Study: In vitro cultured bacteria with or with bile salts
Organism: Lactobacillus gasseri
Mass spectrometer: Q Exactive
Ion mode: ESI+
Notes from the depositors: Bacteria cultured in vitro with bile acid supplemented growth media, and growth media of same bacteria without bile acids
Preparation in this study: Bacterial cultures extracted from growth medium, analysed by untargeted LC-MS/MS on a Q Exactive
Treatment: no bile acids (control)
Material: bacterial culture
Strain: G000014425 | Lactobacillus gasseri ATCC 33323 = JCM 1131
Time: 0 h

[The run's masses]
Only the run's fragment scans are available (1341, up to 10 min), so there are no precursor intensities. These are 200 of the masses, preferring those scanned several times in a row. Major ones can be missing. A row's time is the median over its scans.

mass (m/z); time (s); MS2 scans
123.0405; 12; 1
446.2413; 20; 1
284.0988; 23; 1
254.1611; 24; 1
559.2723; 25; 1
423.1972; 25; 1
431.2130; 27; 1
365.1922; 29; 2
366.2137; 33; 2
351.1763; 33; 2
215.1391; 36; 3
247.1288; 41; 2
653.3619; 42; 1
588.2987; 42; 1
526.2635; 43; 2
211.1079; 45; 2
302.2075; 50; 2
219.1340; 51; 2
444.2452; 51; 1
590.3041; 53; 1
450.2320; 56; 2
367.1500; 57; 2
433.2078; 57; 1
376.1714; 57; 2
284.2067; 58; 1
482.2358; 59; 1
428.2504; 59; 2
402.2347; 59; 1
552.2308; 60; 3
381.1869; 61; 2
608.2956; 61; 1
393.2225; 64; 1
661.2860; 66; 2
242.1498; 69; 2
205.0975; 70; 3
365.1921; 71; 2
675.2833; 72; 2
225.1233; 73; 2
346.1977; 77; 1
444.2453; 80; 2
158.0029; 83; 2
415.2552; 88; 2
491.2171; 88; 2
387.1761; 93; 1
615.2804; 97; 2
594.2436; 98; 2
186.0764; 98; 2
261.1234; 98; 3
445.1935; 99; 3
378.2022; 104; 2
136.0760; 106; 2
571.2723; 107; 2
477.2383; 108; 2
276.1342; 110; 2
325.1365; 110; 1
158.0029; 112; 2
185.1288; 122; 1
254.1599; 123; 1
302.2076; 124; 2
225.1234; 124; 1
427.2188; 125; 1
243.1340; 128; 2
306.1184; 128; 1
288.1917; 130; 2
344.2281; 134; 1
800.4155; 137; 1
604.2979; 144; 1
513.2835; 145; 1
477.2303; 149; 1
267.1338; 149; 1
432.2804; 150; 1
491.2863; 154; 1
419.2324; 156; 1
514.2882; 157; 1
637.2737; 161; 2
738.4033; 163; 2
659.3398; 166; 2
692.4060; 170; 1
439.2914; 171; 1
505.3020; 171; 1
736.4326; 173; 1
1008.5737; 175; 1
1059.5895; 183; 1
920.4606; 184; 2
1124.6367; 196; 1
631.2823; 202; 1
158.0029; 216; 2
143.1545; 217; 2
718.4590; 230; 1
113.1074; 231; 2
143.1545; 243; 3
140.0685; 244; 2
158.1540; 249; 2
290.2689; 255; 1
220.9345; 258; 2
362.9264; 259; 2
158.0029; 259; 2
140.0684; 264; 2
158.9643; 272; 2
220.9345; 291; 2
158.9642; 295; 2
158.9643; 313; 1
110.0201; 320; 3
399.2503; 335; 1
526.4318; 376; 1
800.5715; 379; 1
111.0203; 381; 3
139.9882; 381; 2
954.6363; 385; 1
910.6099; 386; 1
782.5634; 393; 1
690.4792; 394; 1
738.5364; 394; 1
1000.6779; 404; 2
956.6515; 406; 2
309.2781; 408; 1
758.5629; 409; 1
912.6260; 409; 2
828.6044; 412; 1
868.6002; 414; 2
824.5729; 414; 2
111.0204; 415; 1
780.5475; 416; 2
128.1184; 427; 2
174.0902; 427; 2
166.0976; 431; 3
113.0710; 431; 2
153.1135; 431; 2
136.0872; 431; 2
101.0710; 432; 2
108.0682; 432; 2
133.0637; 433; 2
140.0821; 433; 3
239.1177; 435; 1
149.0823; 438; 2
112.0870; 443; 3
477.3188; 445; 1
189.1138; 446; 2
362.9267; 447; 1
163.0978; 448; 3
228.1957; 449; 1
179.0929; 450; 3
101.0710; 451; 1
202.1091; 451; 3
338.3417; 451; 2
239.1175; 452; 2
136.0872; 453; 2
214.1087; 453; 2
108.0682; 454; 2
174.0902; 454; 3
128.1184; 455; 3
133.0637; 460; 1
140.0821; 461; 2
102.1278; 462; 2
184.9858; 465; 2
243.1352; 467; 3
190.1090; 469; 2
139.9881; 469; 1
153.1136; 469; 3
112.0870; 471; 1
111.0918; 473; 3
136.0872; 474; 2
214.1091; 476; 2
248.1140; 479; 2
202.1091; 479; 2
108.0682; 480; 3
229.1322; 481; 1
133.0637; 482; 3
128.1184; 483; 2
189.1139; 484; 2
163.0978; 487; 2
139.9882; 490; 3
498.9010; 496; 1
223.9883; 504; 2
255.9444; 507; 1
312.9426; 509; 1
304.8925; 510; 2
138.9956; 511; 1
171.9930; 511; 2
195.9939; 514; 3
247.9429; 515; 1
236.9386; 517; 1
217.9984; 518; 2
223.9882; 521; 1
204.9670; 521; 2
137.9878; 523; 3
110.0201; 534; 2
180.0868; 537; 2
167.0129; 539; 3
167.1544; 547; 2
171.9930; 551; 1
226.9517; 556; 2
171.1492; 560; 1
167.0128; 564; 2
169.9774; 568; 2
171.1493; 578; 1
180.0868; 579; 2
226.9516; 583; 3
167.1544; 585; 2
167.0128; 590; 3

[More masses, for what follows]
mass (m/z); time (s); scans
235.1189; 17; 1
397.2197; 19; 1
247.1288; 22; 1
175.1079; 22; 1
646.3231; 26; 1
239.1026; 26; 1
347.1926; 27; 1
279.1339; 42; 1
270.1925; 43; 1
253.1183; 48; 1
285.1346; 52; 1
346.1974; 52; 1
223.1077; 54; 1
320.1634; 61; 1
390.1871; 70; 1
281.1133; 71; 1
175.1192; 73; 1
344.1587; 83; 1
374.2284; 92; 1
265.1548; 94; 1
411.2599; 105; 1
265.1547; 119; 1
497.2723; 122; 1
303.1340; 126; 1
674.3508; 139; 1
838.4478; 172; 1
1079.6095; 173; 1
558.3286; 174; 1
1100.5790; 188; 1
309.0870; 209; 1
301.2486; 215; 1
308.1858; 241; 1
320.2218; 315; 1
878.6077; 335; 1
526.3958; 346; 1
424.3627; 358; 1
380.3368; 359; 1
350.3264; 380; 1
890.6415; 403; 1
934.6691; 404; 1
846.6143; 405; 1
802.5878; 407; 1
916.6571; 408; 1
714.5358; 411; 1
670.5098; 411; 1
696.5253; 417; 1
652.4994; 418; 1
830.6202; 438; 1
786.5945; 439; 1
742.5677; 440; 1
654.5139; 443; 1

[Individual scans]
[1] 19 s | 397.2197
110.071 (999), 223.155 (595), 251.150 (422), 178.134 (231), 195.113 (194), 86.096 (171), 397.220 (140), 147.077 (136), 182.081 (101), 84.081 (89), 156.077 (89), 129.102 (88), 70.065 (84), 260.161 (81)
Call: [M+H]+ of C17H28N6O5; a weak lead is CC(C)CC(NC(=O)C(N)Cc1cnc[nH]1)C(=O)NC(CCC(N)=O)C(=O)O or something close to it. Confidence 0.50. Likely class: Polypeptides.
Annotated peaks:
  m/z 70.065 C4H8N+
  m/z 84.081 C5H10N+
  m/z 86.096 C5H12N+
  m/z 110.071 C5H8N3+
  m/z 129.102 C6H13N2O+
  m/z 147.077 C5H11N2O3+
  m/z 156.077 C6H10N3O2+
  m/z 178.134 C10H16N3+
  m/z 182.081 C9H12NO3+
  m/z 195.113 C10H15N2O2+
  m/z 223.155 C11H19N4O+
  m/z 251.150 C12H19N4O2+
  m/z 260.161 C11H22N3O4+
  m/z 397.220 C17H29N6O5+ (precursor)

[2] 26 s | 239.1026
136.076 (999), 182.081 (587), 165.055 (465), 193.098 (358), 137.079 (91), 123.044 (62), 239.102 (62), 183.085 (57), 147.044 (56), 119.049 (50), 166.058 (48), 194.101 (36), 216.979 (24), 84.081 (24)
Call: [M+H]+, C11H14N2O4, NCC(=O)NC(Cc1ccc(O)cc1)C(=O)O, Gly-Tyr [level 2]. (Organic acids and derivatives > Carboxylic acids and derivatives).
Annotated peaks:
  m/z 84.081 C5H10N+
  m/z 119.049 C8H7O+
  m/z 123.044 C7H7O2+
  m/z 136.076 C8H10NO+ tyrosine immonium
  m/z 147.044 C9H7O2+
  m/z 165.055 C9H9O3+
  m/z 182.081 C9H12NO3+
  m/z 193.098 C10H13N2O2+
  m/z 239.102 C11H15N2O4+ (precursor)

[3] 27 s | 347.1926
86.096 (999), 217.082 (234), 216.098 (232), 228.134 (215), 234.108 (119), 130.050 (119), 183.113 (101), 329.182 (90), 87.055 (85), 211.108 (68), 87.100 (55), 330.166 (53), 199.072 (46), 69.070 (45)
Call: [M+H]+ of C14H26N4O6; a weak lead is Ile-Asn-Thr, CCC(C)C(N)C(=O)NC(CC(N)=O)C(=O)NC(C(=O)O)C(C)O or something close to it. Confidence 0.52. Likely class: Polypeptides.
Chance of each structure for C14H26N4O6 [M+H]+:
  Ile-Asn-Thr, CCC(C)C(N)C(=O)NC(CC(N)=O)C(=O)NC(C(=O)O)C(C)O 0.42
  Leu-Asn-Thr, CC(C)CC(N)C(=O)NC(CC(N)=O)C(=O)NC(C(=O)O)C(C)O 0.07
  none of these 0.51
Annotated peaks:
  m/z 69.070 C5H9+
  m/z 86.096 C5H12N+
  m/z 87.055 C3H7N2O+
  m/z 130.050 C5H8NO3+
  m/z 183.113 C9H15N2O2+
  m/z 199.072 C8H11N2O4+
  m/z 211.108 C10H15N2O3+
  m/z 216.098 C8H14N3O4+
  m/z 217.082 C8H13N2O5+
  m/z 228.134 C10H18N3O3+
  m/z 234.108 C8H16N3O5+
  m/z 329.182 C14H25N4O5+
  m/z 330.166 C14H24N3O6+

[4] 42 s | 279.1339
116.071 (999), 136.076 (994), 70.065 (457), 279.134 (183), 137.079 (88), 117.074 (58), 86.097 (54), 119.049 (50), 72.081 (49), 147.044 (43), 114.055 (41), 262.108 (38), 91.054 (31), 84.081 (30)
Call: tyrosyl-proline, C14H18N2O4, [M+H]+, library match (level 2). SMILES NC(Cc1ccc(O)cc1)C(=O)N1CCCC1C(=O)O. (Organic acids and derivatives / Carboxylic acids and derivatives).
Annotated peaks:
  m/z 70.065 C4H8N+ pyrrolinium (proline/pyrrolidine immonium)
  m/z 72.081 C4H10N+
  m/z 84.081 C5H10N+
  m/z 86.097 C5H12N+
  m/z 91.054 C7H7+ benzyl/tropylium
  m/z 114.055 C5H8NO2+
  m/z 116.071 C5H10NO2+
  m/z 119.049 C8H7O+
  m/z 136.076 C8H10NO+ tyrosine immonium
  m/z 147.044 C9H7O2+
  m/z 262.108 C14H16NO4+
  m/z 279.134 C14H19N2O4+ (precursor)

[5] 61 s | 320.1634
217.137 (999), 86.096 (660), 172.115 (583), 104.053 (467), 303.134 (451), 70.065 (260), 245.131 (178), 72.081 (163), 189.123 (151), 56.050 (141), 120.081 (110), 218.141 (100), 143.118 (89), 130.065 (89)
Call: [M+H]+ of C13H25N3O4S; a weak lead is Met-Leu-Gly, CSCCC(N)C(=O)NC(CC(C)C)C(=O)NCC(=O)O or something close to it. Confidence 0.50. Likely class: Carboxylic acids and derivatives.
Chance of each structure for C13H25N3O4S [M+H]+:
  Met-Leu-Gly, CSCCC(N)C(=O)NC(CC(C)C)C(=O)NCC(=O)O 0.18
  Met-Ile-Gly, CCC(C)C(NC(=O)C(N)CCSC)C(=O)NCC(=O)O 0.11
  none of these 0.71
Annotated peaks:
  m/z 56.050 C3H6N+
  m/z 70.065 C4H8N+
  m/z 72.081 C4H10N+
  m/z 86.096 C5H12N+
  m/z 104.053 C4H10NS+
  m/z 120.081 C8H10N+
  m/z 130.065 C9H8N+
  m/z 143.118 C7H15N2O+
  m/z 172.115 C9H18NS+
  m/z 189.123 C8H17N2O3+
  m/z 217.137 C10H21N2OS+
  m/z 245.131 C11H21N2O2S+

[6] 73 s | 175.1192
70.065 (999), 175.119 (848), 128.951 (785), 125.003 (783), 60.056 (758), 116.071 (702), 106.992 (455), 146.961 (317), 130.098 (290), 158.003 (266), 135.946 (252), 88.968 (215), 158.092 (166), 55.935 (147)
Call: [M+H]+ of C6H14N4O2; a weak lead is Arginine, NC(N)=NCCCC(N)C(=O)O or something close to it.

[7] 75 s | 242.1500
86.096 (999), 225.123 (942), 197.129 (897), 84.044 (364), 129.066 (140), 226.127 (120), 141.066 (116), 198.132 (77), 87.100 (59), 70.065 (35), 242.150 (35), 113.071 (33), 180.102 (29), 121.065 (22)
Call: [M+H]+ of C11H19N3O3; a weak lead is CC(C)CC1NC(=O)C(CCC(N)=O)NC1=O or something close to it. Confidence 0.63. Likely class: Carboxylic acids and derivatives.
Annotated peaks:
  m/z 84.044 C4H6NO+
  m/z 86.096 C5H12N+
  m/z 129.066 C5H9N2O2+
  m/z 141.066 C6H9N2O2+
  m/z 197.129 C10H17N2O2+
  m/z 225.123 C11H17N2O3+
  m/z 242.150 C11H20N3O3+ (precursor)

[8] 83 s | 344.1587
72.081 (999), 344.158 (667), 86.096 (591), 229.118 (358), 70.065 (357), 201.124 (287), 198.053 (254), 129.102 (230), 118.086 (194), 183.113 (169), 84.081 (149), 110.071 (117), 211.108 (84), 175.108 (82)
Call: [M+Na]+ of C16H23N3O4; a weak lead is Val-Phe-Gly, CC(C)C(N)C(=O)NC(Cc1ccccc1)C(=O)NCC(=O)O or something close to it. Confidence 0.66. Likely class: Polypeptides. Another ion of the same compound would help confirm this.
Annotated peaks:
  m/z 70.065 C4H8N+
  m/z 72.081 C4H10N+
  m/z 84.081 C5H10N+
  m/z 86.096 C5H12N+
  m/z 110.071 C5H8N3+
  m/z 118.086 C5H12NO2+
  m/z 129.102 C6H13N2O+
  m/z 175.108 C7H15N2O3+
  m/z 183.113 C9H15N2O2+
  m/z 198.053 C10H9NNaO2+
  m/z 201.124 C9H17N2O3+
  m/z 211.108 C10H15N2O3+
  m/z 229.118 C10H17N2O4+
  m/z 344.158 C16H23N3NaO4+ (precursor)

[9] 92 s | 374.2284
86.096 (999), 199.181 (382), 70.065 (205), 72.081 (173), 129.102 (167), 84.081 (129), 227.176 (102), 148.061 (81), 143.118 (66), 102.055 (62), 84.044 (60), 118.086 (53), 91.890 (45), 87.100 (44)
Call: [M+H]+ of C17H31N3O6; a weak lead is Ile-Ile-Glu, CCC(C)C(N)C(=O)NC(C(=O)NC(CCC(=O)O)C(=O)O)C(C)CC or something close to it. Confidence 0.51.
Chance of each structure for C17H31N3O6 [M+H]+:
  Ile-Ile-Glu, CCC(C)C(N)C(=O)NC(C(=O)NC(CCC(=O)O)C(=O)O)C(C)CC 0.16
  Leu-Leu-Glu, CC(C)CC(N)C(=O)NC(CC(C)C)C(=O)NC(CCC(=O)O)C(=O)O 0.10
  Ile-Leu-Glu, CCC(C)C(N)C(=O)NC(CC(C)C)C(=O)NC(CCC(=O)O)C(=O)O 0.07
  Leu-Ile-Glu, CCC(C)C(NC(=O)C(N)CC(C)C)C(=O)NC(CCC(=O)O)C(=O)O 0.05
  none of these 0.62
Annotated peaks:
  m/z 70.065 C4H8N+
  m/z 72.081 C4H10N+
  m/z 84.044 C4H6NO+
  m/z 84.081 C5H10N+
  m/z 86.096 C5H12N+
  m/z 102.055 C4H8NO2+
  m/z 118.086 C5H12NO2+
  m/z 129.102 C6H13N2O+
  m/z 143.118 C7H15N2O+
  m/z 148.061 C5H10NO4+
  m/z 199.181 C11H23N2O+
  m/z 227.176 C12H23N2O2+

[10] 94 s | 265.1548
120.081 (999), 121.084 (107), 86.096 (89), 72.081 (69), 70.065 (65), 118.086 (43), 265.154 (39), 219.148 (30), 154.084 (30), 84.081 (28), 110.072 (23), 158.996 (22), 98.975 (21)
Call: Phenylalanylvaline, C14H20N2O3, [M+H]+, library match (level 2). SMILES CC(C)C(NC(=O)C(N)Cc1ccccc1)C(=O)O. (Carboxylic acids and derivatives).
Annotated peaks:
  m/z 70.065 C4H8N+
  m/z 72.081 C4H10N+ valine immonium
  m/z 84.081 C5H10N+
  m/z 86.096 C5H12N+
  m/z 118.086 C5H12NO2+
  m/z 120.081 C8H10N+ phenylalanine immonium
  m/z 219.148 C13H19N2O+
  m/z 265.154 C14H21N2O3+ (precursor)

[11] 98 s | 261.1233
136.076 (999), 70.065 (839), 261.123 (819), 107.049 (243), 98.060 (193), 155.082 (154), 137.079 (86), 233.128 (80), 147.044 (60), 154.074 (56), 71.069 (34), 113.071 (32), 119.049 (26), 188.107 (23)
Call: Neutral formula C14H16N2O3 ([M+H]+); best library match cyclo(tyrosyl-prolyl), SMILES O=C1NC(Cc2ccc(O)cc2)C(=O)N2CCCC12. (Organic acids and derivatives > Carboxylic acids and derivatives).
Annotated peaks:
  m/z 70.065 C4H8N+ pyrrolinium (proline/pyrrolidine immonium)
  m/z 98.060 C5H8NO+
  m/z 107.049 C7H7O+ hydroxybenzyl
  m/z 113.071 C5H9N2O+
  m/z 119.049 C8H7O+
  m/z 136.076 C8H10NO+ tyrosine immonium
  m/z 147.044 C9H7O2+
  m/z 155.082 C7H11N2O2+
  m/z 188.107 C12H14NO+
  m/z 233.128 C13H17N2O2+
  m/z 261.123 C14H17N2O3+ (precursor)

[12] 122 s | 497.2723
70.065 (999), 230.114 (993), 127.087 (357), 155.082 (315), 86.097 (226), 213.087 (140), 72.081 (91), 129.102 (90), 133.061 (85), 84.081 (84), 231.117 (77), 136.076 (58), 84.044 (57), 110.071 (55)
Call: [M+H]+ of C22H36N6O7; a weak lead is CCC(C)C(NC(=O)C1CCCN1C(=O)CN)C(=O)N1CCCC1C(=O)NC(CC(N)=O)C(=O)O or something close to it. Confidence 0.52. Likely class: Polypeptides.
Chance of each structure for C22H36N6O7 [M+H]+:
  CCC(C)C(NC(=O)C1CCCN1C(=O)CN)C(=O)N1CCCC1C(=O)NC(CC(N)=O)C(=O)O 0.20
  CC(C)CC(NC(=O)C1CCCN1C(=O)CN)C(=O)N1CCCC1C(=O)NC(CC(N)=O)C(=O)O (in silico) 0.06
  none of these 0.74
Annotated peaks:
  m/z 70.065 C4H8N+
  m/z 72.081 C4H10N+
  m/z 84.044 C4H6NO+
  m/z 84.081 C5H10N+
  m/z 86.097 C5H12N+
  m/z 110.071 C5H8N3+
  m/z 127.087 C6H11N2O+
  m/z 129.102 C6H13N2O+
  m/z 133.061 C4H9N2O3+
  m/z 136.076 C8H10NO+
  m/z 155.082 C7H11N2O2+
  m/z 213.087 C9H13N2O4+
  m/z 230.114 C9H16N3O4+

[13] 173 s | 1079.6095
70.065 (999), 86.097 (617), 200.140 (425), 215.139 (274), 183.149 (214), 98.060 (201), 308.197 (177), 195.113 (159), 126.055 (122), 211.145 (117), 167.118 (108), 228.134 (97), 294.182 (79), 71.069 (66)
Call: [M+H]+ of C49H82N12O15; a weak lead is CCC(C)C(NC(=O)C(N)CC(N)=O)C(=O)N1CCCC1C(=O)N1CCCC1C(=O)NC(CC(C)C)C(=O)NC(C(=O)NC(CCC(N)=O)C(=O)NC(C(=O)N1CCCC1C(=O)NC(C(=O)O)C(C)C)C(C)O)C(C)O or something close to it. Confidence 0.52.
Chance of each structure for C49H82N12O15 [M+H]+:
  CCC(C)C(NC(=O)C(N)CC(N)=O)C(=O)N1CCCC1C(=O)N1CCCC1C(=O)NC(CC(C)C)C(=O)NC(C(=O)NC(CCC(N)=O)C(=O)NC(C(=O)N1CCCC1C(=O)NC(C(=O)O)C(C)C)C(C)O)C(C)O 0.25
  none of these 0.75
Annotated peaks:
  m/z 70.065 C4H8N+
  m/z 86.097 C5H12N+
  m/z 98.060 C5H8NO+
  m/z 126.055 C6H8NO2+
  m/z 167.118 C9H15N2O+
  m/z 183.149 C10H19N2O+
  m/z 195.113 C10H15N2O2+
  m/z 200.140 C9H18N3O2+
  m/z 211.145 C11H19N2O2+
  m/z 215.139 C10H19N2O3+
  m/z 228.134 C10H18N3O3+
  m/z 294.182 C15H24N3O3+
  m/z 308.197 C16H26N3O3+

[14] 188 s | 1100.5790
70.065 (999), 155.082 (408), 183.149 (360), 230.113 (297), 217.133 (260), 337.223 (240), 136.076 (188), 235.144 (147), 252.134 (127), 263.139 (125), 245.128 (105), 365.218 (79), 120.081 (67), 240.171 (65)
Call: [M+H]+ of C55H77N11O13; a weak lead is CCC(C)C(NC(=O)C1CCCN1C(=O)CNC(=O)C1CCCN1C(=O)C(Cc1ccccc1)NC(=O)C1CCCN1C(=O)C(Cc1ccc(O)cc1)NC(=O)C(N)C(C)C)C(=O)N1CCCC1C(=O)NC(CC(N)=O)C(=O)O or something close to it. Confidence 0.56. Likely class: Carboxylic acids and derivatives.
Annotated peaks:
  m/z 70.065 C4H8N+
  m/z 120.081 C8H10N+
  m/z 136.076 C8H10NO+
  m/z 155.082 C7H11N2O2+
  m/z 183.149 C10H19N2O+
  m/z 217.133 C13H17N2O+
  m/z 230.113 C9H16N3O4+
  m/z 235.144 C13H19N2O2+
  m/z 240.171 C12H22N3O2+
  m/z 245.128 C14H17N2O2+
  m/z 252.134 C12H18N3O3+
  m/z 263.139 C14H19N2O3+

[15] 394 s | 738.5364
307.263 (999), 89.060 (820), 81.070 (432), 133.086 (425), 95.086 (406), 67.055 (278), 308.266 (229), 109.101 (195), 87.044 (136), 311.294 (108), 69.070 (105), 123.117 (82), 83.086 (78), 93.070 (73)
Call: [M+NH4]+ of C38H72O12; a weak lead is CCCCCC=CCC=CCCCCCCCC(=O)OCCOCCOCCOCCOCCOCCOCCOCCOCCOCCO or something close to it. Confidence 0.66.
Annotated peaks:
  m/z 67.055 C5H7+
  m/z 69.070 C5H9+
  m/z 81.070 C6H9+
  m/z 83.086 C6H11+
  m/z 87.044 C4H7O2+
  m/z 89.060 C4H9O2+
  m/z 93.070 C7H9+
  m/z 95.086 C7H11+
  m/z 109.101 C8H13+
  m/z 123.117 C9H15+
  m/z 133.086 C6H13O3+
  m/z 307.263 C20H35O2+
  m/z 311.294 C20H39O2+

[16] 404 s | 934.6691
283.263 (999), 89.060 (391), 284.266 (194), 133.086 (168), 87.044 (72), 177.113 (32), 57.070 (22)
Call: Likely CCCCCCCCCCCCCCCC(=O)OCCOCCOCCOCCOCCOCCOCCOCCOCCOCCOCCOCCOCCOCCOCCO or a close isomer (C46H92O17, [M+NH4]+). Confidence 0.71. Likely class: Fatty Acyls.
Annotated peaks:
  m/z 87.044 C4H7O2+
  m/z 89.060 C4H9O2+
  m/z 133.086 C6H13O3+
  m/z 283.263 C18H35O2+

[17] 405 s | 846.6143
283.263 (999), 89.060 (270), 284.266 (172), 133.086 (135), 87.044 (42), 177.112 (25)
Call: Likely CCCCCCCCCCCCCCCC(=O)OCCOCCOCCOCCOCCOCCOCCOCCOCCOCCOCCOCCOCCO or a close isomer (C42H84O15, [M+NH4]+). Confidence 0.74. Likely class: Fatty Acyls.
Annotated peaks:
  m/z 87.044 C4H7O2+
  m/z 89.060 C4H9O2+
  m/z 133.086 C6H13O3+
  m/z 283.263 C18H35O2+

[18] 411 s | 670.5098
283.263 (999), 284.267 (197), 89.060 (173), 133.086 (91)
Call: Likely CCCCCCCCCCCCCCCC(=O)OCCOCCOCCOCCOCCOCCOCCOCCOCCO or a close isomer (C34H68O11, [M+NH4]+). Confidence 0.71. Likely class: Fatty Acyls.
Annotated peaks:
  m/z 89.060 C4H9O2+
  m/z 133.086 C6H13O3+
  m/z 283.263 C18H35O2+

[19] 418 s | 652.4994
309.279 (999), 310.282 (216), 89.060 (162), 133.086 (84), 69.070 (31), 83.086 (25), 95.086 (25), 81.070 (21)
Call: [M+NH4]+ of C34H66O10; a weak lead is CCCCCCCCC=CCCCCCCCC(=O)OCCOCCOCCOCCOCCOCCOCCOCCO or something close to it. Confidence 0.59. Likely class: Fatty Acyls.
Annotated peaks:
  m/z 309.279 C20H37O2+

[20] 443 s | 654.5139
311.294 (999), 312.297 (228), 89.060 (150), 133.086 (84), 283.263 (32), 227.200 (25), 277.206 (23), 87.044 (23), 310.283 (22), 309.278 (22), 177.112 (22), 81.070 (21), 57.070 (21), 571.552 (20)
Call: Likely CCCCCCCCCCCCCCCCCC(=O)OCCOCCOCCOCCOCCOCCOCCOCCO or a close isomer (C34H68O10, [M+NH4]+). Confidence 0.73. Likely class: Fatty Acyls.
Annotated peaks:
  m/z 311.294 C20H39O2+

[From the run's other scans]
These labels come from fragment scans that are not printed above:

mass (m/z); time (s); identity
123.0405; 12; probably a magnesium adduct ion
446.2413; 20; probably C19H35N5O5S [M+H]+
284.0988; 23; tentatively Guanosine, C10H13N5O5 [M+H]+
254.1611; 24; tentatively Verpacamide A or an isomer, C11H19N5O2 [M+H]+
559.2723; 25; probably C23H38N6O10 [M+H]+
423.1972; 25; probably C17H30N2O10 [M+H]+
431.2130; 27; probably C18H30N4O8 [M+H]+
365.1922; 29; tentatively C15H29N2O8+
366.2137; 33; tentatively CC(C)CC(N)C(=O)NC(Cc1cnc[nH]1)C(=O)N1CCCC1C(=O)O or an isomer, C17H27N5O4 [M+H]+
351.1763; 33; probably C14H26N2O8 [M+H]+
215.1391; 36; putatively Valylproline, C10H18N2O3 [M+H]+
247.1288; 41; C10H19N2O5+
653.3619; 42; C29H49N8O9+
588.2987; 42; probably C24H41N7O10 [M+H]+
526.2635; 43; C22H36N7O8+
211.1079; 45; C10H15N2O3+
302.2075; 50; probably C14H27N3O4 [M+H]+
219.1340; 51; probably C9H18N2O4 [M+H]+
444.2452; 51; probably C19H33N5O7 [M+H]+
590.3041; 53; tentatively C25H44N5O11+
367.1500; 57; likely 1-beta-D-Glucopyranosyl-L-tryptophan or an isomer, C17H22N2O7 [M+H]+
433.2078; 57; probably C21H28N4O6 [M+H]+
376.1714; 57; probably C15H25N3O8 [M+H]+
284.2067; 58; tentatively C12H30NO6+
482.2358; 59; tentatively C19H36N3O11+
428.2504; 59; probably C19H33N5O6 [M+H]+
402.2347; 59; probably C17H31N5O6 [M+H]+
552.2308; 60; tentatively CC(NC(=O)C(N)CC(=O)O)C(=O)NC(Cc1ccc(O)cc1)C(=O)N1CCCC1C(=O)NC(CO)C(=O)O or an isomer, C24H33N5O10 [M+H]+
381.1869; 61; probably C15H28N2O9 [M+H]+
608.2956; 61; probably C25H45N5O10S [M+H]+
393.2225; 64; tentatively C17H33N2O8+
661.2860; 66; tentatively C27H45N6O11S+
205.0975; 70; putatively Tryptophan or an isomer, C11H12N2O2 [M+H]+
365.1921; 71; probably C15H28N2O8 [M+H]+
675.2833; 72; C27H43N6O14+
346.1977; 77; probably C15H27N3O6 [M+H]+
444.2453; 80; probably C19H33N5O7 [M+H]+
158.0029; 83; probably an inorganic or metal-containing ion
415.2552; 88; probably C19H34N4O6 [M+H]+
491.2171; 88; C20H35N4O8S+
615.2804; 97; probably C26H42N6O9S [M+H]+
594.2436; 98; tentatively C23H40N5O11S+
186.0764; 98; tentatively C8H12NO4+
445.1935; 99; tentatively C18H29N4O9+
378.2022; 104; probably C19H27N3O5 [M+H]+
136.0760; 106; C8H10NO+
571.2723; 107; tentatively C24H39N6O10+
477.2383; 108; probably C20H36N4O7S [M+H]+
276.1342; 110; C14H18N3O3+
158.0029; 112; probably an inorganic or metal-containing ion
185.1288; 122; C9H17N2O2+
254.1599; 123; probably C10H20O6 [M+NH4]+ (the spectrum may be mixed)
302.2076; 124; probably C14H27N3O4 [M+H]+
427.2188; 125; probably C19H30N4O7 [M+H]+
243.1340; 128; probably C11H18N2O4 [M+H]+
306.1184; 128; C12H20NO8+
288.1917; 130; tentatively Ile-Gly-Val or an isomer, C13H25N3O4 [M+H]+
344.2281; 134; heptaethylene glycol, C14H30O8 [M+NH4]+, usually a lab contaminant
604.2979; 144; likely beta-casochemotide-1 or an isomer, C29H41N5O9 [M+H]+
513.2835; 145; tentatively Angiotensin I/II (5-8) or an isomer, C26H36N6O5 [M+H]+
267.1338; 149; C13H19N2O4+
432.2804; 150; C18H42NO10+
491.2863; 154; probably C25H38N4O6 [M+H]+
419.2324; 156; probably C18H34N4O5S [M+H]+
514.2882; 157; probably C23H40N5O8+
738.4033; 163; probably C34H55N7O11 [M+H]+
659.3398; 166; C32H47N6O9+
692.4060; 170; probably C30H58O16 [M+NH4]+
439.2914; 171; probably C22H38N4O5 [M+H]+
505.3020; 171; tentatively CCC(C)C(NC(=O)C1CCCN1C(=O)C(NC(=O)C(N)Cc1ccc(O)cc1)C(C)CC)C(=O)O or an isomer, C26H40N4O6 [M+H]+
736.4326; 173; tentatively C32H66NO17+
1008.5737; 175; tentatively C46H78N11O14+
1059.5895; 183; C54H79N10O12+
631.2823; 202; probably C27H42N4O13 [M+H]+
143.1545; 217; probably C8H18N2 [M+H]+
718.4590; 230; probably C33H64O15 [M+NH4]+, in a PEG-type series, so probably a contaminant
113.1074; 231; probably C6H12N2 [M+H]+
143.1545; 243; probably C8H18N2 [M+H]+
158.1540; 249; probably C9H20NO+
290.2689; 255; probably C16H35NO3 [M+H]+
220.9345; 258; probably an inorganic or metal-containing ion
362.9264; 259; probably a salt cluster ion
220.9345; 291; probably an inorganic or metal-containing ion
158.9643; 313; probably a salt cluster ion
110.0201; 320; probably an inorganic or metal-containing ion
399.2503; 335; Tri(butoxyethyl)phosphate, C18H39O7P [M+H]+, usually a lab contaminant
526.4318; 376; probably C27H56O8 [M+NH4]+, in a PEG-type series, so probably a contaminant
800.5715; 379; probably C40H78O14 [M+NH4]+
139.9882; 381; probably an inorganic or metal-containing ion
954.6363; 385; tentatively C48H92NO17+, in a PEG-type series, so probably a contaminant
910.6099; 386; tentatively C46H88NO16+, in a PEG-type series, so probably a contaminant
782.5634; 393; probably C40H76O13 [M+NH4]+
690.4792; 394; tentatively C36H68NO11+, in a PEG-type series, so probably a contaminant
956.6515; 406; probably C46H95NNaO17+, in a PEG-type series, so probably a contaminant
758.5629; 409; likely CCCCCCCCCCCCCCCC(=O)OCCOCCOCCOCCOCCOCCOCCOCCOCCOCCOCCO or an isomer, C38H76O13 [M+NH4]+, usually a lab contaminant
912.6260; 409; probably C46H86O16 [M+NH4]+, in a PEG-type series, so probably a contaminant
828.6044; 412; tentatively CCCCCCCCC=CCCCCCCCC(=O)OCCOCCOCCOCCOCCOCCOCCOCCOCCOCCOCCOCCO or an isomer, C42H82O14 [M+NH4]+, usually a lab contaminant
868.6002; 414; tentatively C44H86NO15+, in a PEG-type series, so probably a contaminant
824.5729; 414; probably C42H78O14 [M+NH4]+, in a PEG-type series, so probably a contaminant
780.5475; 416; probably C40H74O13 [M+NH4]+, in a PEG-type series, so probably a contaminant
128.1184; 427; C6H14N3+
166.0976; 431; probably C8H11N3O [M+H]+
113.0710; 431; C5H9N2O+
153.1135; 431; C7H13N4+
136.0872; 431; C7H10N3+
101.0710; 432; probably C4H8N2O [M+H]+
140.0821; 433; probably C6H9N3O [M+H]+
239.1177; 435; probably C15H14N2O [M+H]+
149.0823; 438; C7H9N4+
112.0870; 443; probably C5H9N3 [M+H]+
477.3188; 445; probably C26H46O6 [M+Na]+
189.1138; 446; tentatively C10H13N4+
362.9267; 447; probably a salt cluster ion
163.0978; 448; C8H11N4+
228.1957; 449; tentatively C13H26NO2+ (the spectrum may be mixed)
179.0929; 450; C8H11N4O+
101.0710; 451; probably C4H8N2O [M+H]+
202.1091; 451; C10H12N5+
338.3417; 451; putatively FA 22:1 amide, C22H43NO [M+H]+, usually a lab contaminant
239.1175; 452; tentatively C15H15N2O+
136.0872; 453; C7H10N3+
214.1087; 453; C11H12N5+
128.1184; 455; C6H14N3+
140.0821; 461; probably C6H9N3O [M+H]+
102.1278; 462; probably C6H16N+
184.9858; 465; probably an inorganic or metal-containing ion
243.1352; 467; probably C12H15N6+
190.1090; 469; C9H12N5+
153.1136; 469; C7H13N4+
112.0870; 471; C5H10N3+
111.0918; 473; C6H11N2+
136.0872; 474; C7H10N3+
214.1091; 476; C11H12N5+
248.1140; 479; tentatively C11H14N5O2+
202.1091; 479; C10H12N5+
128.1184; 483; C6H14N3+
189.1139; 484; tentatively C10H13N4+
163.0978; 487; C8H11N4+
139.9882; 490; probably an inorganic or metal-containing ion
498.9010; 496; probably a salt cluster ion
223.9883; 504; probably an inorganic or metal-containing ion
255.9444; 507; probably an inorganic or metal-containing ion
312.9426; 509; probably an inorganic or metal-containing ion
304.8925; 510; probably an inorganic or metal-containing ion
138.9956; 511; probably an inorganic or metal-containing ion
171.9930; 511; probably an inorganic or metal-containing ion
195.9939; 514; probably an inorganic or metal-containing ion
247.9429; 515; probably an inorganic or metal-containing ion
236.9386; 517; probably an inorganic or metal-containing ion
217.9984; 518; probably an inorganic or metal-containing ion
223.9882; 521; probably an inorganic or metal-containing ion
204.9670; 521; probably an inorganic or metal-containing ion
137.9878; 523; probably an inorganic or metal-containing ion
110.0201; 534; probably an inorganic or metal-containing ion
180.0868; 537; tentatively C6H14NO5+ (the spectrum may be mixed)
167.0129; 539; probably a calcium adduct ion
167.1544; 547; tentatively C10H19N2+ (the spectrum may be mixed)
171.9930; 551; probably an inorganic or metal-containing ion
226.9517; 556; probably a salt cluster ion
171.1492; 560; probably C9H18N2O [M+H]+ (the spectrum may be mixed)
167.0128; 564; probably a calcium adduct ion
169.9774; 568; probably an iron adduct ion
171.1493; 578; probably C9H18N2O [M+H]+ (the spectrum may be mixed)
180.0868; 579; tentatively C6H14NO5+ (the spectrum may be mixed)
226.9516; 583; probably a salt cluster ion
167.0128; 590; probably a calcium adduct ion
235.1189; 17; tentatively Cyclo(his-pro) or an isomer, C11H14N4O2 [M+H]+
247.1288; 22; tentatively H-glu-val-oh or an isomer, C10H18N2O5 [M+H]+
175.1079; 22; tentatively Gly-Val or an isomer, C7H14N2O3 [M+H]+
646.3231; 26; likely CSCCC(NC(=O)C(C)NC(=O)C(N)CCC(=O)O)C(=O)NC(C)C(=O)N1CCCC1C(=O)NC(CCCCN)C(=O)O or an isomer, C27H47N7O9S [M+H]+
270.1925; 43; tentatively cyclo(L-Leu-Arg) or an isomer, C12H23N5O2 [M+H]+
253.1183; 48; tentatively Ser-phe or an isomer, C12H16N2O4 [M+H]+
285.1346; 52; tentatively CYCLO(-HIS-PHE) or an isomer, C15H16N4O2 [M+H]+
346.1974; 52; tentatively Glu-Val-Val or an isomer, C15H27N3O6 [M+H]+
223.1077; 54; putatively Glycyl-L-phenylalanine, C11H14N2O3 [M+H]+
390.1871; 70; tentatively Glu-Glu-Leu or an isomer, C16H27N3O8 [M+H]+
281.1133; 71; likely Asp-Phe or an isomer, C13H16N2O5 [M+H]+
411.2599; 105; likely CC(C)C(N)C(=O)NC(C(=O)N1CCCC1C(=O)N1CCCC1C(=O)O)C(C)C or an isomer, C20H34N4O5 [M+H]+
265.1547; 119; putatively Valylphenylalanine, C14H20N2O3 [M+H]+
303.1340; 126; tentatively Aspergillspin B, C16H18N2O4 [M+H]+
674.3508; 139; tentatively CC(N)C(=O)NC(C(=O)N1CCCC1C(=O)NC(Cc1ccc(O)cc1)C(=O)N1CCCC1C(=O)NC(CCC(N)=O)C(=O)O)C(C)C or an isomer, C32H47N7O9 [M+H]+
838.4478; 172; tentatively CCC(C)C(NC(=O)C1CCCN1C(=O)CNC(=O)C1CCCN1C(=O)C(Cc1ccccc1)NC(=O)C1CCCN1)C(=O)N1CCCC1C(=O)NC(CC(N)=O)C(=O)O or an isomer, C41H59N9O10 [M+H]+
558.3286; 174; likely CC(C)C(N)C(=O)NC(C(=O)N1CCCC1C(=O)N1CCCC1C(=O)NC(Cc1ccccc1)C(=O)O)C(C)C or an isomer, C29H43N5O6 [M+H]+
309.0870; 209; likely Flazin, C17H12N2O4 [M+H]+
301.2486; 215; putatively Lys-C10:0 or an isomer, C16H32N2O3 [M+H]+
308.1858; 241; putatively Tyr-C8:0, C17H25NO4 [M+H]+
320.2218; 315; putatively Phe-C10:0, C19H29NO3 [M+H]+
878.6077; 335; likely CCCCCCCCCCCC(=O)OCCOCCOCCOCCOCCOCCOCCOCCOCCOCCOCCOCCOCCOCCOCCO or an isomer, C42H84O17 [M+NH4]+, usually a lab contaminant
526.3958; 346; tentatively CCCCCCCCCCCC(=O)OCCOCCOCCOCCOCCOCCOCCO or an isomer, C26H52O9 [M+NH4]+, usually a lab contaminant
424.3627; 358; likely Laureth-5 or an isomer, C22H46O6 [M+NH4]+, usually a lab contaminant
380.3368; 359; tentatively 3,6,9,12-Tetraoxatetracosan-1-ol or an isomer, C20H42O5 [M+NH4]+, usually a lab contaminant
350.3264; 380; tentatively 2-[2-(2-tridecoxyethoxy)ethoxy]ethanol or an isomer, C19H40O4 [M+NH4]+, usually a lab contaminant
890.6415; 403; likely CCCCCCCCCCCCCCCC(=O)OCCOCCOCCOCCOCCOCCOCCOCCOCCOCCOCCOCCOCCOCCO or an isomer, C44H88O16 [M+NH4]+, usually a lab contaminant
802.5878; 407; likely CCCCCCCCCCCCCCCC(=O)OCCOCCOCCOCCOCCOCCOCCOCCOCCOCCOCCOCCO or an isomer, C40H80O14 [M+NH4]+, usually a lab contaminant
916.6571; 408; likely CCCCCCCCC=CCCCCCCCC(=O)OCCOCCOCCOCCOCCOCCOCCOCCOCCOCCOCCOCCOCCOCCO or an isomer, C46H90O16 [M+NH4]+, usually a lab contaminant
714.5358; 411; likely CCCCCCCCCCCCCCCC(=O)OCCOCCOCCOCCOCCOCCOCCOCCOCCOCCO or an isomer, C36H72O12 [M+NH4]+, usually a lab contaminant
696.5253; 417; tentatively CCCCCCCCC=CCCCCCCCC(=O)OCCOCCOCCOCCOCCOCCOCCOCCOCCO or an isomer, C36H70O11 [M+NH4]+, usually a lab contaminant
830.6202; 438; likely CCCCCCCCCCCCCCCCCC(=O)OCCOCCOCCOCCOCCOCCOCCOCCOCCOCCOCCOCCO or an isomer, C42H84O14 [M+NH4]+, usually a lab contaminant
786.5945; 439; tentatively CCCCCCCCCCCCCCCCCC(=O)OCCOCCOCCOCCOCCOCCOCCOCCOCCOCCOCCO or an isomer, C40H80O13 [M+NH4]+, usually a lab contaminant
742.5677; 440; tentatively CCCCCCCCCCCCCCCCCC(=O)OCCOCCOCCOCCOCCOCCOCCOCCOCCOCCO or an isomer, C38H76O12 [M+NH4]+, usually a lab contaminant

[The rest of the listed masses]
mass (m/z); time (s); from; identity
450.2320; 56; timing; probably [M+Na]+ of the molecule that gives 428.2504 (C19H33N5O6)
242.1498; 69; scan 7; tentatively CC(C)CC1NC(=O)C(CCC(N)=O)NC1=O or an isomer, C11H19N3O3 [M+H]+
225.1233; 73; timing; probably [M+H-NH3]+ of the molecule that gives 242.1498 (tentatively CC(C)CC1NC(=O)C(CCC(N)=O)NC1=O or an isomer)
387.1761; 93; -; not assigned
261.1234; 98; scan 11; putatively cyclo(tyrosyl-prolyl), C14H16N2O3 [M+H]+
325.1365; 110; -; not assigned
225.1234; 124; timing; probably [M+H-H2O]+ of the molecule that gives 243.1340 (C11H18N2O4)
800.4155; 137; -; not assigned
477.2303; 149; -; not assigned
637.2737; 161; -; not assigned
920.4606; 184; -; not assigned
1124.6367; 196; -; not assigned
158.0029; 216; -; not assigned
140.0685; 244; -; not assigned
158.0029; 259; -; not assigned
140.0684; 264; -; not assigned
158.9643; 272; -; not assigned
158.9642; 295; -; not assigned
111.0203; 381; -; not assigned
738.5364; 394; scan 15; tentatively CCCCCC=CCC=CCCCCCCCC(=O)OCCOCCOCCOCCOCCOCCOCCOCCOCCOCCO or an isomer, C38H72O12 [M+NH4]+, usually a lab contaminant
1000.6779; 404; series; likely an ethoxylated polymer, one of a series with steps of C2H4O
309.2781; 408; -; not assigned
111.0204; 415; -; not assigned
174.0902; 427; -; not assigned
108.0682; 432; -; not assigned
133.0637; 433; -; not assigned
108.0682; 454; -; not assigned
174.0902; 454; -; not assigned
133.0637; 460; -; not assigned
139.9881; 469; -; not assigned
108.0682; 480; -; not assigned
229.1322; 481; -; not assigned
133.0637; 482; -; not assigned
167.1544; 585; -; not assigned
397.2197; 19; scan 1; tentatively CC(C)CC(NC(=O)C(N)Cc1cnc[nH]1)C(=O)NC(CCC(N)=O)C(=O)O or an isomer, C17H28N6O5 [M+H]+
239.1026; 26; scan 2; putatively Gly-Tyr, C11H14N2O4 [M+H]+
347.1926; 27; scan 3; tentatively Ile-Asn-Thr or an isomer, C14H26N4O6 [M+H]+
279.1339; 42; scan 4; putatively tyrosyl-proline, C14H18N2O4 [M+H]+
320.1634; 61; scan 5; tentatively Met-Leu-Gly or an isomer, C13H25N3O4S [M+H]+
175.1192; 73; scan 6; tentatively Arginine or an isomer, C6H14N4O2 [M+H]+
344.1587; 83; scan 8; tentatively Val-Phe-Gly or an isomer, C16H23N3O4 [M+Na]+
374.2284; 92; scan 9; tentatively Ile-Ile-Glu or an isomer, C17H31N3O6 [M+H]+
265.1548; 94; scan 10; putatively Phenylalanylvaline, C14H20N2O3 [M+H]+
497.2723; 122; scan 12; tentatively CCC(C)C(NC(=O)C1CCCN1C(=O)CN)C(=O)N1CCCC1C(=O)NC(CC(N)=O)C(=O)O or an isomer, C22H36N6O7 [M+H]+
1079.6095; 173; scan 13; tentatively CCC(C)C(NC(=O)C(N)CC(N)=O)C(=O)N1CCCC1C(=O)N1CCCC1C(=O)NC(CC(C)C)C(=O)NC(C(=O)NC(CCC(N)=O)C(=O)NC(C(=O)N1CCCC1C(=O)NC(C(=O)O)C(C)C)C(C)O)C(C)O or an isomer, C49H82N12O15 [M+H]+
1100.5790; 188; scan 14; tentatively CCC(C)C(NC(=O)C1CCCN1C(=O)CNC(=O)C1CCCN1C(=O)C(Cc1ccccc1)NC(=O)C1CCCN1C(=O)C(Cc1ccc(O)cc1)NC(=O)C(N)C(C)C)C(=O)N1CCCC1C(=O)NC(CC(N)=O)C(=O)O or an isomer, C55H77N11O13 [M+H]+
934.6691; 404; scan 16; likely CCCCCCCCCCCCCCCC(=O)OCCOCCOCCOCCOCCOCCOCCOCCOCCOCCOCCOCCOCCOCCOCCO or an isomer, C46H92O17 [M+NH4]+, usually a lab contaminant
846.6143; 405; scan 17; likely CCCCCCCCCCCCCCCC(=O)OCCOCCOCCOCCOCCOCCOCCOCCOCCOCCOCCOCCOCCO or an isomer, C42H84O15 [M+NH4]+, usually a lab contaminant
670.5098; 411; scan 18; likely CCCCCCCCCCCCCCCC(=O)OCCOCCOCCOCCOCCOCCOCCOCCOCCO or an isomer, C34H68O11 [M+NH4]+, usually a lab contaminant
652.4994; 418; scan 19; tentatively CCCCCCCCC=CCCCCCCCC(=O)OCCOCCOCCOCCOCCOCCOCCOCCO or an isomer, C34H66O10 [M+NH4]+, usually a lab contaminant
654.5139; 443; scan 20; likely CCCCCCCCCCCCCCCCCC(=O)OCCOCCOCCOCCOCCOCCOCCOCCO or an isomer, C34H68O10 [M+NH4]+, usually a lab contaminant

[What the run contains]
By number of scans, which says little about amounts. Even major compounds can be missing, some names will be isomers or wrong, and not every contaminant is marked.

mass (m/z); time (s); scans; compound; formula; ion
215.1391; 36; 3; putatively Valylproline; C10H18N2O3; [M+H]+
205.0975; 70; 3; putatively Tryptophan or an isomer; C11H12N2O2; [M+H]+
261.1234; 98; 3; putatively cyclo(tyrosyl-prolyl); C14H16N2O3; [M+H]+
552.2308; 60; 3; tentatively CC(NC(=O)C(N)CC(=O)O)C(=O)NC(Cc1ccc(O)cc1)C(=O)N1CCCC1C(=O)NC(CO)C(=O)O or an isomer; C24H33N5O10; [M+H]+
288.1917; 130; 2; tentatively Ile-Gly-Val or an isomer; C13H25N3O4; [M+H]+
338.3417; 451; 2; putatively FA 22:1 amide, usually a lab contaminant; C22H43NO; [M+H]+
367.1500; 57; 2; likely 1-beta-D-Glucopyranosyl-L-tryptophan or an isomer; C17H22N2O7; [M+H]+
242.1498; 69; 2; tentatively CC(C)CC1NC(=O)C(CCC(N)=O)NC1=O or an isomer; C11H19N3O3; [M+H]+
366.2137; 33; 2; tentatively CC(C)CC(N)C(=O)NC(Cc1cnc[nH]1)C(=O)N1CCCC1C(=O)O or an isomer; C17H27N5O4; [M+H]+
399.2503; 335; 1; Tri(butoxyethyl)phosphate, usually a lab contaminant; C18H39O7P; [M+H]+
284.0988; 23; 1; tentatively Guanosine; C10H13N5O5; [M+H]+
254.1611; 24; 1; tentatively Verpacamide A or an isomer; C11H19N5O2; [M+H]+
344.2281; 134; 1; heptaethylene glycol, usually a lab contaminant; C14H30O8; [M+NH4]+
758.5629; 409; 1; likely CCCCCCCCCCCCCCCC(=O)OCCOCCOCCOCCOCCOCCOCCOCCOCCOCCOCCO or an isomer, usually a lab contaminant; C38H76O13; [M+NH4]+
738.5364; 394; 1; tentatively CCCCCC=CCC=CCCCCCCCC(=O)OCCOCCOCCOCCOCCOCCOCCOCCOCCOCCO or an isomer, usually a lab contaminant; C38H72O12; [M+NH4]+
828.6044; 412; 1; tentatively CCCCCCCCC=CCCCCCCCC(=O)OCCOCCOCCOCCOCCOCCOCCOCCOCCOCCOCCOCCO or an isomer, usually a lab contaminant; C42H82O14; [M+NH4]+
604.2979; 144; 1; likely beta-casochemotide-1 or an isomer; C29H41N5O9; [M+H]+
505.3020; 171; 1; tentatively CCC(C)C(NC(=O)C1CCCN1C(=O)C(NC(=O)C(N)Cc1ccc(O)cc1)C(C)CC)C(=O)O or an isomer; C26H40N4O6; [M+H]+
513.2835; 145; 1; tentatively Angiotensin I/II (5-8) or an isomer; C26H36N6O5; [M+H]+
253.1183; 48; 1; tentatively Ser-phe or an isomer; C12H16N2O4; [M+H]+
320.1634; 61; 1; tentatively Met-Leu-Gly or an isomer; C13H25N3O4S; [M+H]+
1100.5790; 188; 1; tentatively CCC(C)C(NC(=O)C1CCCN1C(=O)CNC(=O)C1CCCN1C(=O)C(Cc1ccccc1)NC(=O)C1CCCN1C(=O)C(Cc1ccc(O)cc1)NC(=O)C(N)C(C)C)C(=O)N1CCCC1C(=O)NC(CC(N)=O)C(=O)O or an isomer; C55H77N11O13; [M+H]+
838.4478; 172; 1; tentatively CCC(C)C(NC(=O)C1CCCN1C(=O)CNC(=O)C1CCCN1C(=O)C(Cc1ccccc1)NC(=O)C1CCCN1)C(=O)N1CCCC1C(=O)NC(CC(N)=O)C(=O)O or an isomer; C41H59N9O10; [M+H]+
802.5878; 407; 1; likely CCCCCCCCCCCCCCCC(=O)OCCOCCOCCOCCOCCOCCOCCOCCOCCOCCOCCOCCO or an isomer, usually a lab contaminant; C40H80O14; [M+NH4]+
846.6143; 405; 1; likely CCCCCCCCCCCCCCCC(=O)OCCOCCOCCOCCOCCOCCOCCOCCOCCOCCOCCOCCOCCO or an isomer, usually a lab contaminant; C42H84O15; [M+NH4]+
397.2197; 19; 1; tentatively CC(C)CC(NC(=O)C(N)Cc1cnc[nH]1)C(=O)NC(CCC(N)=O)C(=O)O or an isomer; C17H28N6O5; [M+H]+
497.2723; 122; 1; tentatively CCC(C)C(NC(=O)C1CCCN1C(=O)CN)C(=O)N1CCCC1C(=O)NC(CC(N)=O)C(=O)O or an isomer; C22H36N6O7; [M+H]+
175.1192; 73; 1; tentatively Arginine or an isomer; C6H14N4O2; [M+H]+
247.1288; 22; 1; tentatively H-glu-val-oh or an isomer; C10H18N2O5; [M+H]+
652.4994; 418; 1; tentatively CCCCCCCCC=CCCCCCCCC(=O)OCCOCCOCCOCCOCCOCCOCCOCCO or an isomer, usually a lab contaminant; C34H66O10; [M+NH4]+
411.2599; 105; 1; likely CC(C)C(N)C(=O)NC(C(=O)N1CCCC1C(=O)N1CCCC1C(=O)O)C(C)C or an isomer; C20H34N4O5; [M+H]+
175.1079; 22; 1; tentatively Gly-Val or an isomer; C7H14N2O3; [M+H]+
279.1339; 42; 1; putatively tyrosyl-proline; C14H18N2O4; [M+H]+
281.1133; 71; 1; likely Asp-Phe or an isomer; C13H16N2O5; [M+H]+
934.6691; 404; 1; likely CCCCCCCCCCCCCCCC(=O)OCCOCCOCCOCCOCCOCCOCCOCCOCCOCCOCCOCCOCCOCCOCCO or an isomer, usually a lab contaminant; C46H92O17; [M+NH4]+
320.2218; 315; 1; putatively Phe-C10:0; C19H29NO3; [M+H]+
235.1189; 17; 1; tentatively Cyclo(his-pro) or an isomer; C11H14N4O2; [M+H]+
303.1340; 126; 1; tentatively Aspergillspin B; C16H18N2O4; [M+H]+
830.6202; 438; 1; likely CCCCCCCCCCCCCCCCCC(=O)OCCOCCOCCOCCOCCOCCOCCOCCOCCOCCOCCOCCO or an isomer, usually a lab contaminant; C42H84O14; [M+NH4]+
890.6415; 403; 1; likely CCCCCCCCCCCCCCCC(=O)OCCOCCOCCOCCOCCOCCOCCOCCOCCOCCOCCOCCOCCOCCO or an isomer, usually a lab contaminant; C44H88O16; [M+NH4]+
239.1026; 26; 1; putatively Gly-Tyr; C11H14N2O4; [M+H]+
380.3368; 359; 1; tentatively 3,6,9,12-Tetraoxatetracosan-1-ol or an isomer, usually a lab contaminant; C20H42O5; [M+NH4]+
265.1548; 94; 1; putatively Phenylalanylvaline; C14H20N2O3; [M+H]+
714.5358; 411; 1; likely CCCCCCCCCCCCCCCC(=O)OCCOCCOCCOCCOCCOCCOCCOCCOCCOCCO or an isomer, usually a lab contaminant; C36H72O12; [M+NH4]+
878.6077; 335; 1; likely CCCCCCCCCCCC(=O)OCCOCCOCCOCCOCCOCCOCCOCCOCCOCCOCCOCCOCCOCCOCCO or an isomer, usually a lab contaminant; C42H84O17; [M+NH4]+
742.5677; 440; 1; tentatively CCCCCCCCCCCCCCCCCC(=O)OCCOCCOCCOCCOCCOCCOCCOCCOCCOCCO or an isomer, usually a lab contaminant; C38H76O12; [M+NH4]+
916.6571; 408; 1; likely CCCCCCCCC=CCCCCCCCC(=O)OCCOCCOCCOCCOCCOCCOCCOCCOCCOCCOCCOCCOCCOCCO or an isomer, usually a lab contaminant; C46H90O16; [M+NH4]+
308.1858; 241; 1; putatively Tyr-C8:0; C17H25NO4; [M+H]+
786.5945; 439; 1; tentatively CCCCCCCCCCCCCCCCCC(=O)OCCOCCOCCOCCOCCOCCOCCOCCOCCOCCOCCO or an isomer, usually a lab contaminant; C40H80O13; [M+NH4]+
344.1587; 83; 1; tentatively Val-Phe-Gly or an isomer; C16H23N3O4; [M+Na]+
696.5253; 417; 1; tentatively CCCCCCCCC=CCCCCCCCC(=O)OCCOCCOCCOCCOCCOCCOCCOCCOCCO or an isomer, usually a lab contaminant; C36H70O11; [M+NH4]+
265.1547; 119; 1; putatively Valylphenylalanine; C14H20N2O3; [M+H]+
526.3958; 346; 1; tentatively CCCCCCCCCCCC(=O)OCCOCCOCCOCCOCCOCCOCCO or an isomer, usually a lab contaminant; C26H52O9; [M+NH4]+
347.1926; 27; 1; tentatively Ile-Asn-Thr or an isomer; C14H26N4O6; [M+H]+
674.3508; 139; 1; tentatively CC(N)C(=O)NC(C(=O)N1CCCC1C(=O)NC(Cc1ccc(O)cc1)C(=O)N1CCCC1C(=O)NC(CCC(N)=O)C(=O)O)C(C)C or an isomer; C32H47N7O9; [M+H]+
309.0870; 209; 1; likely Flazin; C17H12N2O4; [M+H]+
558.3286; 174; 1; likely CC(C)C(N)C(=O)NC(C(=O)N1CCCC1C(=O)N1CCCC1C(=O)NC(Cc1ccccc1)C(=O)O)C(C)C or an isomer; C29H43N5O6; [M+H]+
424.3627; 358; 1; likely Laureth-5 or an isomer, usually a lab contaminant; C22H46O6; [M+NH4]+
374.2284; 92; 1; tentatively Ile-Ile-Glu or an isomer; C17H31N3O6; [M+H]+
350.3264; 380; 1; tentatively 2-[2-(2-tridecoxyethoxy)ethoxy]ethanol or an isomer, usually a lab contaminant; C19H40O4; [M+NH4]+
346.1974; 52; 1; tentatively Glu-Val-Val or an isomer; C15H27N3O6; [M+H]+
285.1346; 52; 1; tentatively CYCLO(-HIS-PHE) or an isomer; C15H16N4O2; [M+H]+
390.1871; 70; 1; tentatively Glu-Glu-Leu or an isomer; C16H27N3O8; [M+H]+
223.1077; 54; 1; putatively Glycyl-L-phenylalanine; C11H14N2O3; [M+H]+
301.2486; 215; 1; putatively Lys-C10:0 or an isomer; C16H32N2O3; [M+H]+
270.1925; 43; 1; tentatively cyclo(L-Leu-Arg) or an isomer; C12H23N5O2; [M+H]+
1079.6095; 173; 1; tentatively CCC(C)C(NC(=O)C(N)CC(N)=O)C(=O)N1CCCC1C(=O)N1CCCC1C(=O)NC(CC(C)C)C(=O)NC(C(=O)NC(CCC(N)=O)C(=O)NC(C(=O)N1CCCC1C(=O)NC(C(=O)O)C(C)C)C(C)O)C(C)O or an isomer; C49H82N12O15; [M+H]+
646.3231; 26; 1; likely CSCCC(NC(=O)C(C)NC(=O)C(N)CCC(=O)O)C(=O)NC(C)C(=O)N1CCCC1C(=O)NC(CCCCN)C(=O)O or an isomer; C27H47N7O9S; [M+H]+
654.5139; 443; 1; likely CCCCCCCCCCCCCCCCCC(=O)OCCOCCOCCOCCOCCOCCOCCOCCO or an isomer, usually a lab contaminant; C34H68O10; [M+NH4]+
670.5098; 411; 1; likely CCCCCCCCCCCCCCCC(=O)OCCOCCOCCOCCOCCOCCOCCOCCOCCO or an isomer, usually a lab contaminant; C34H68O11; [M+NH4]+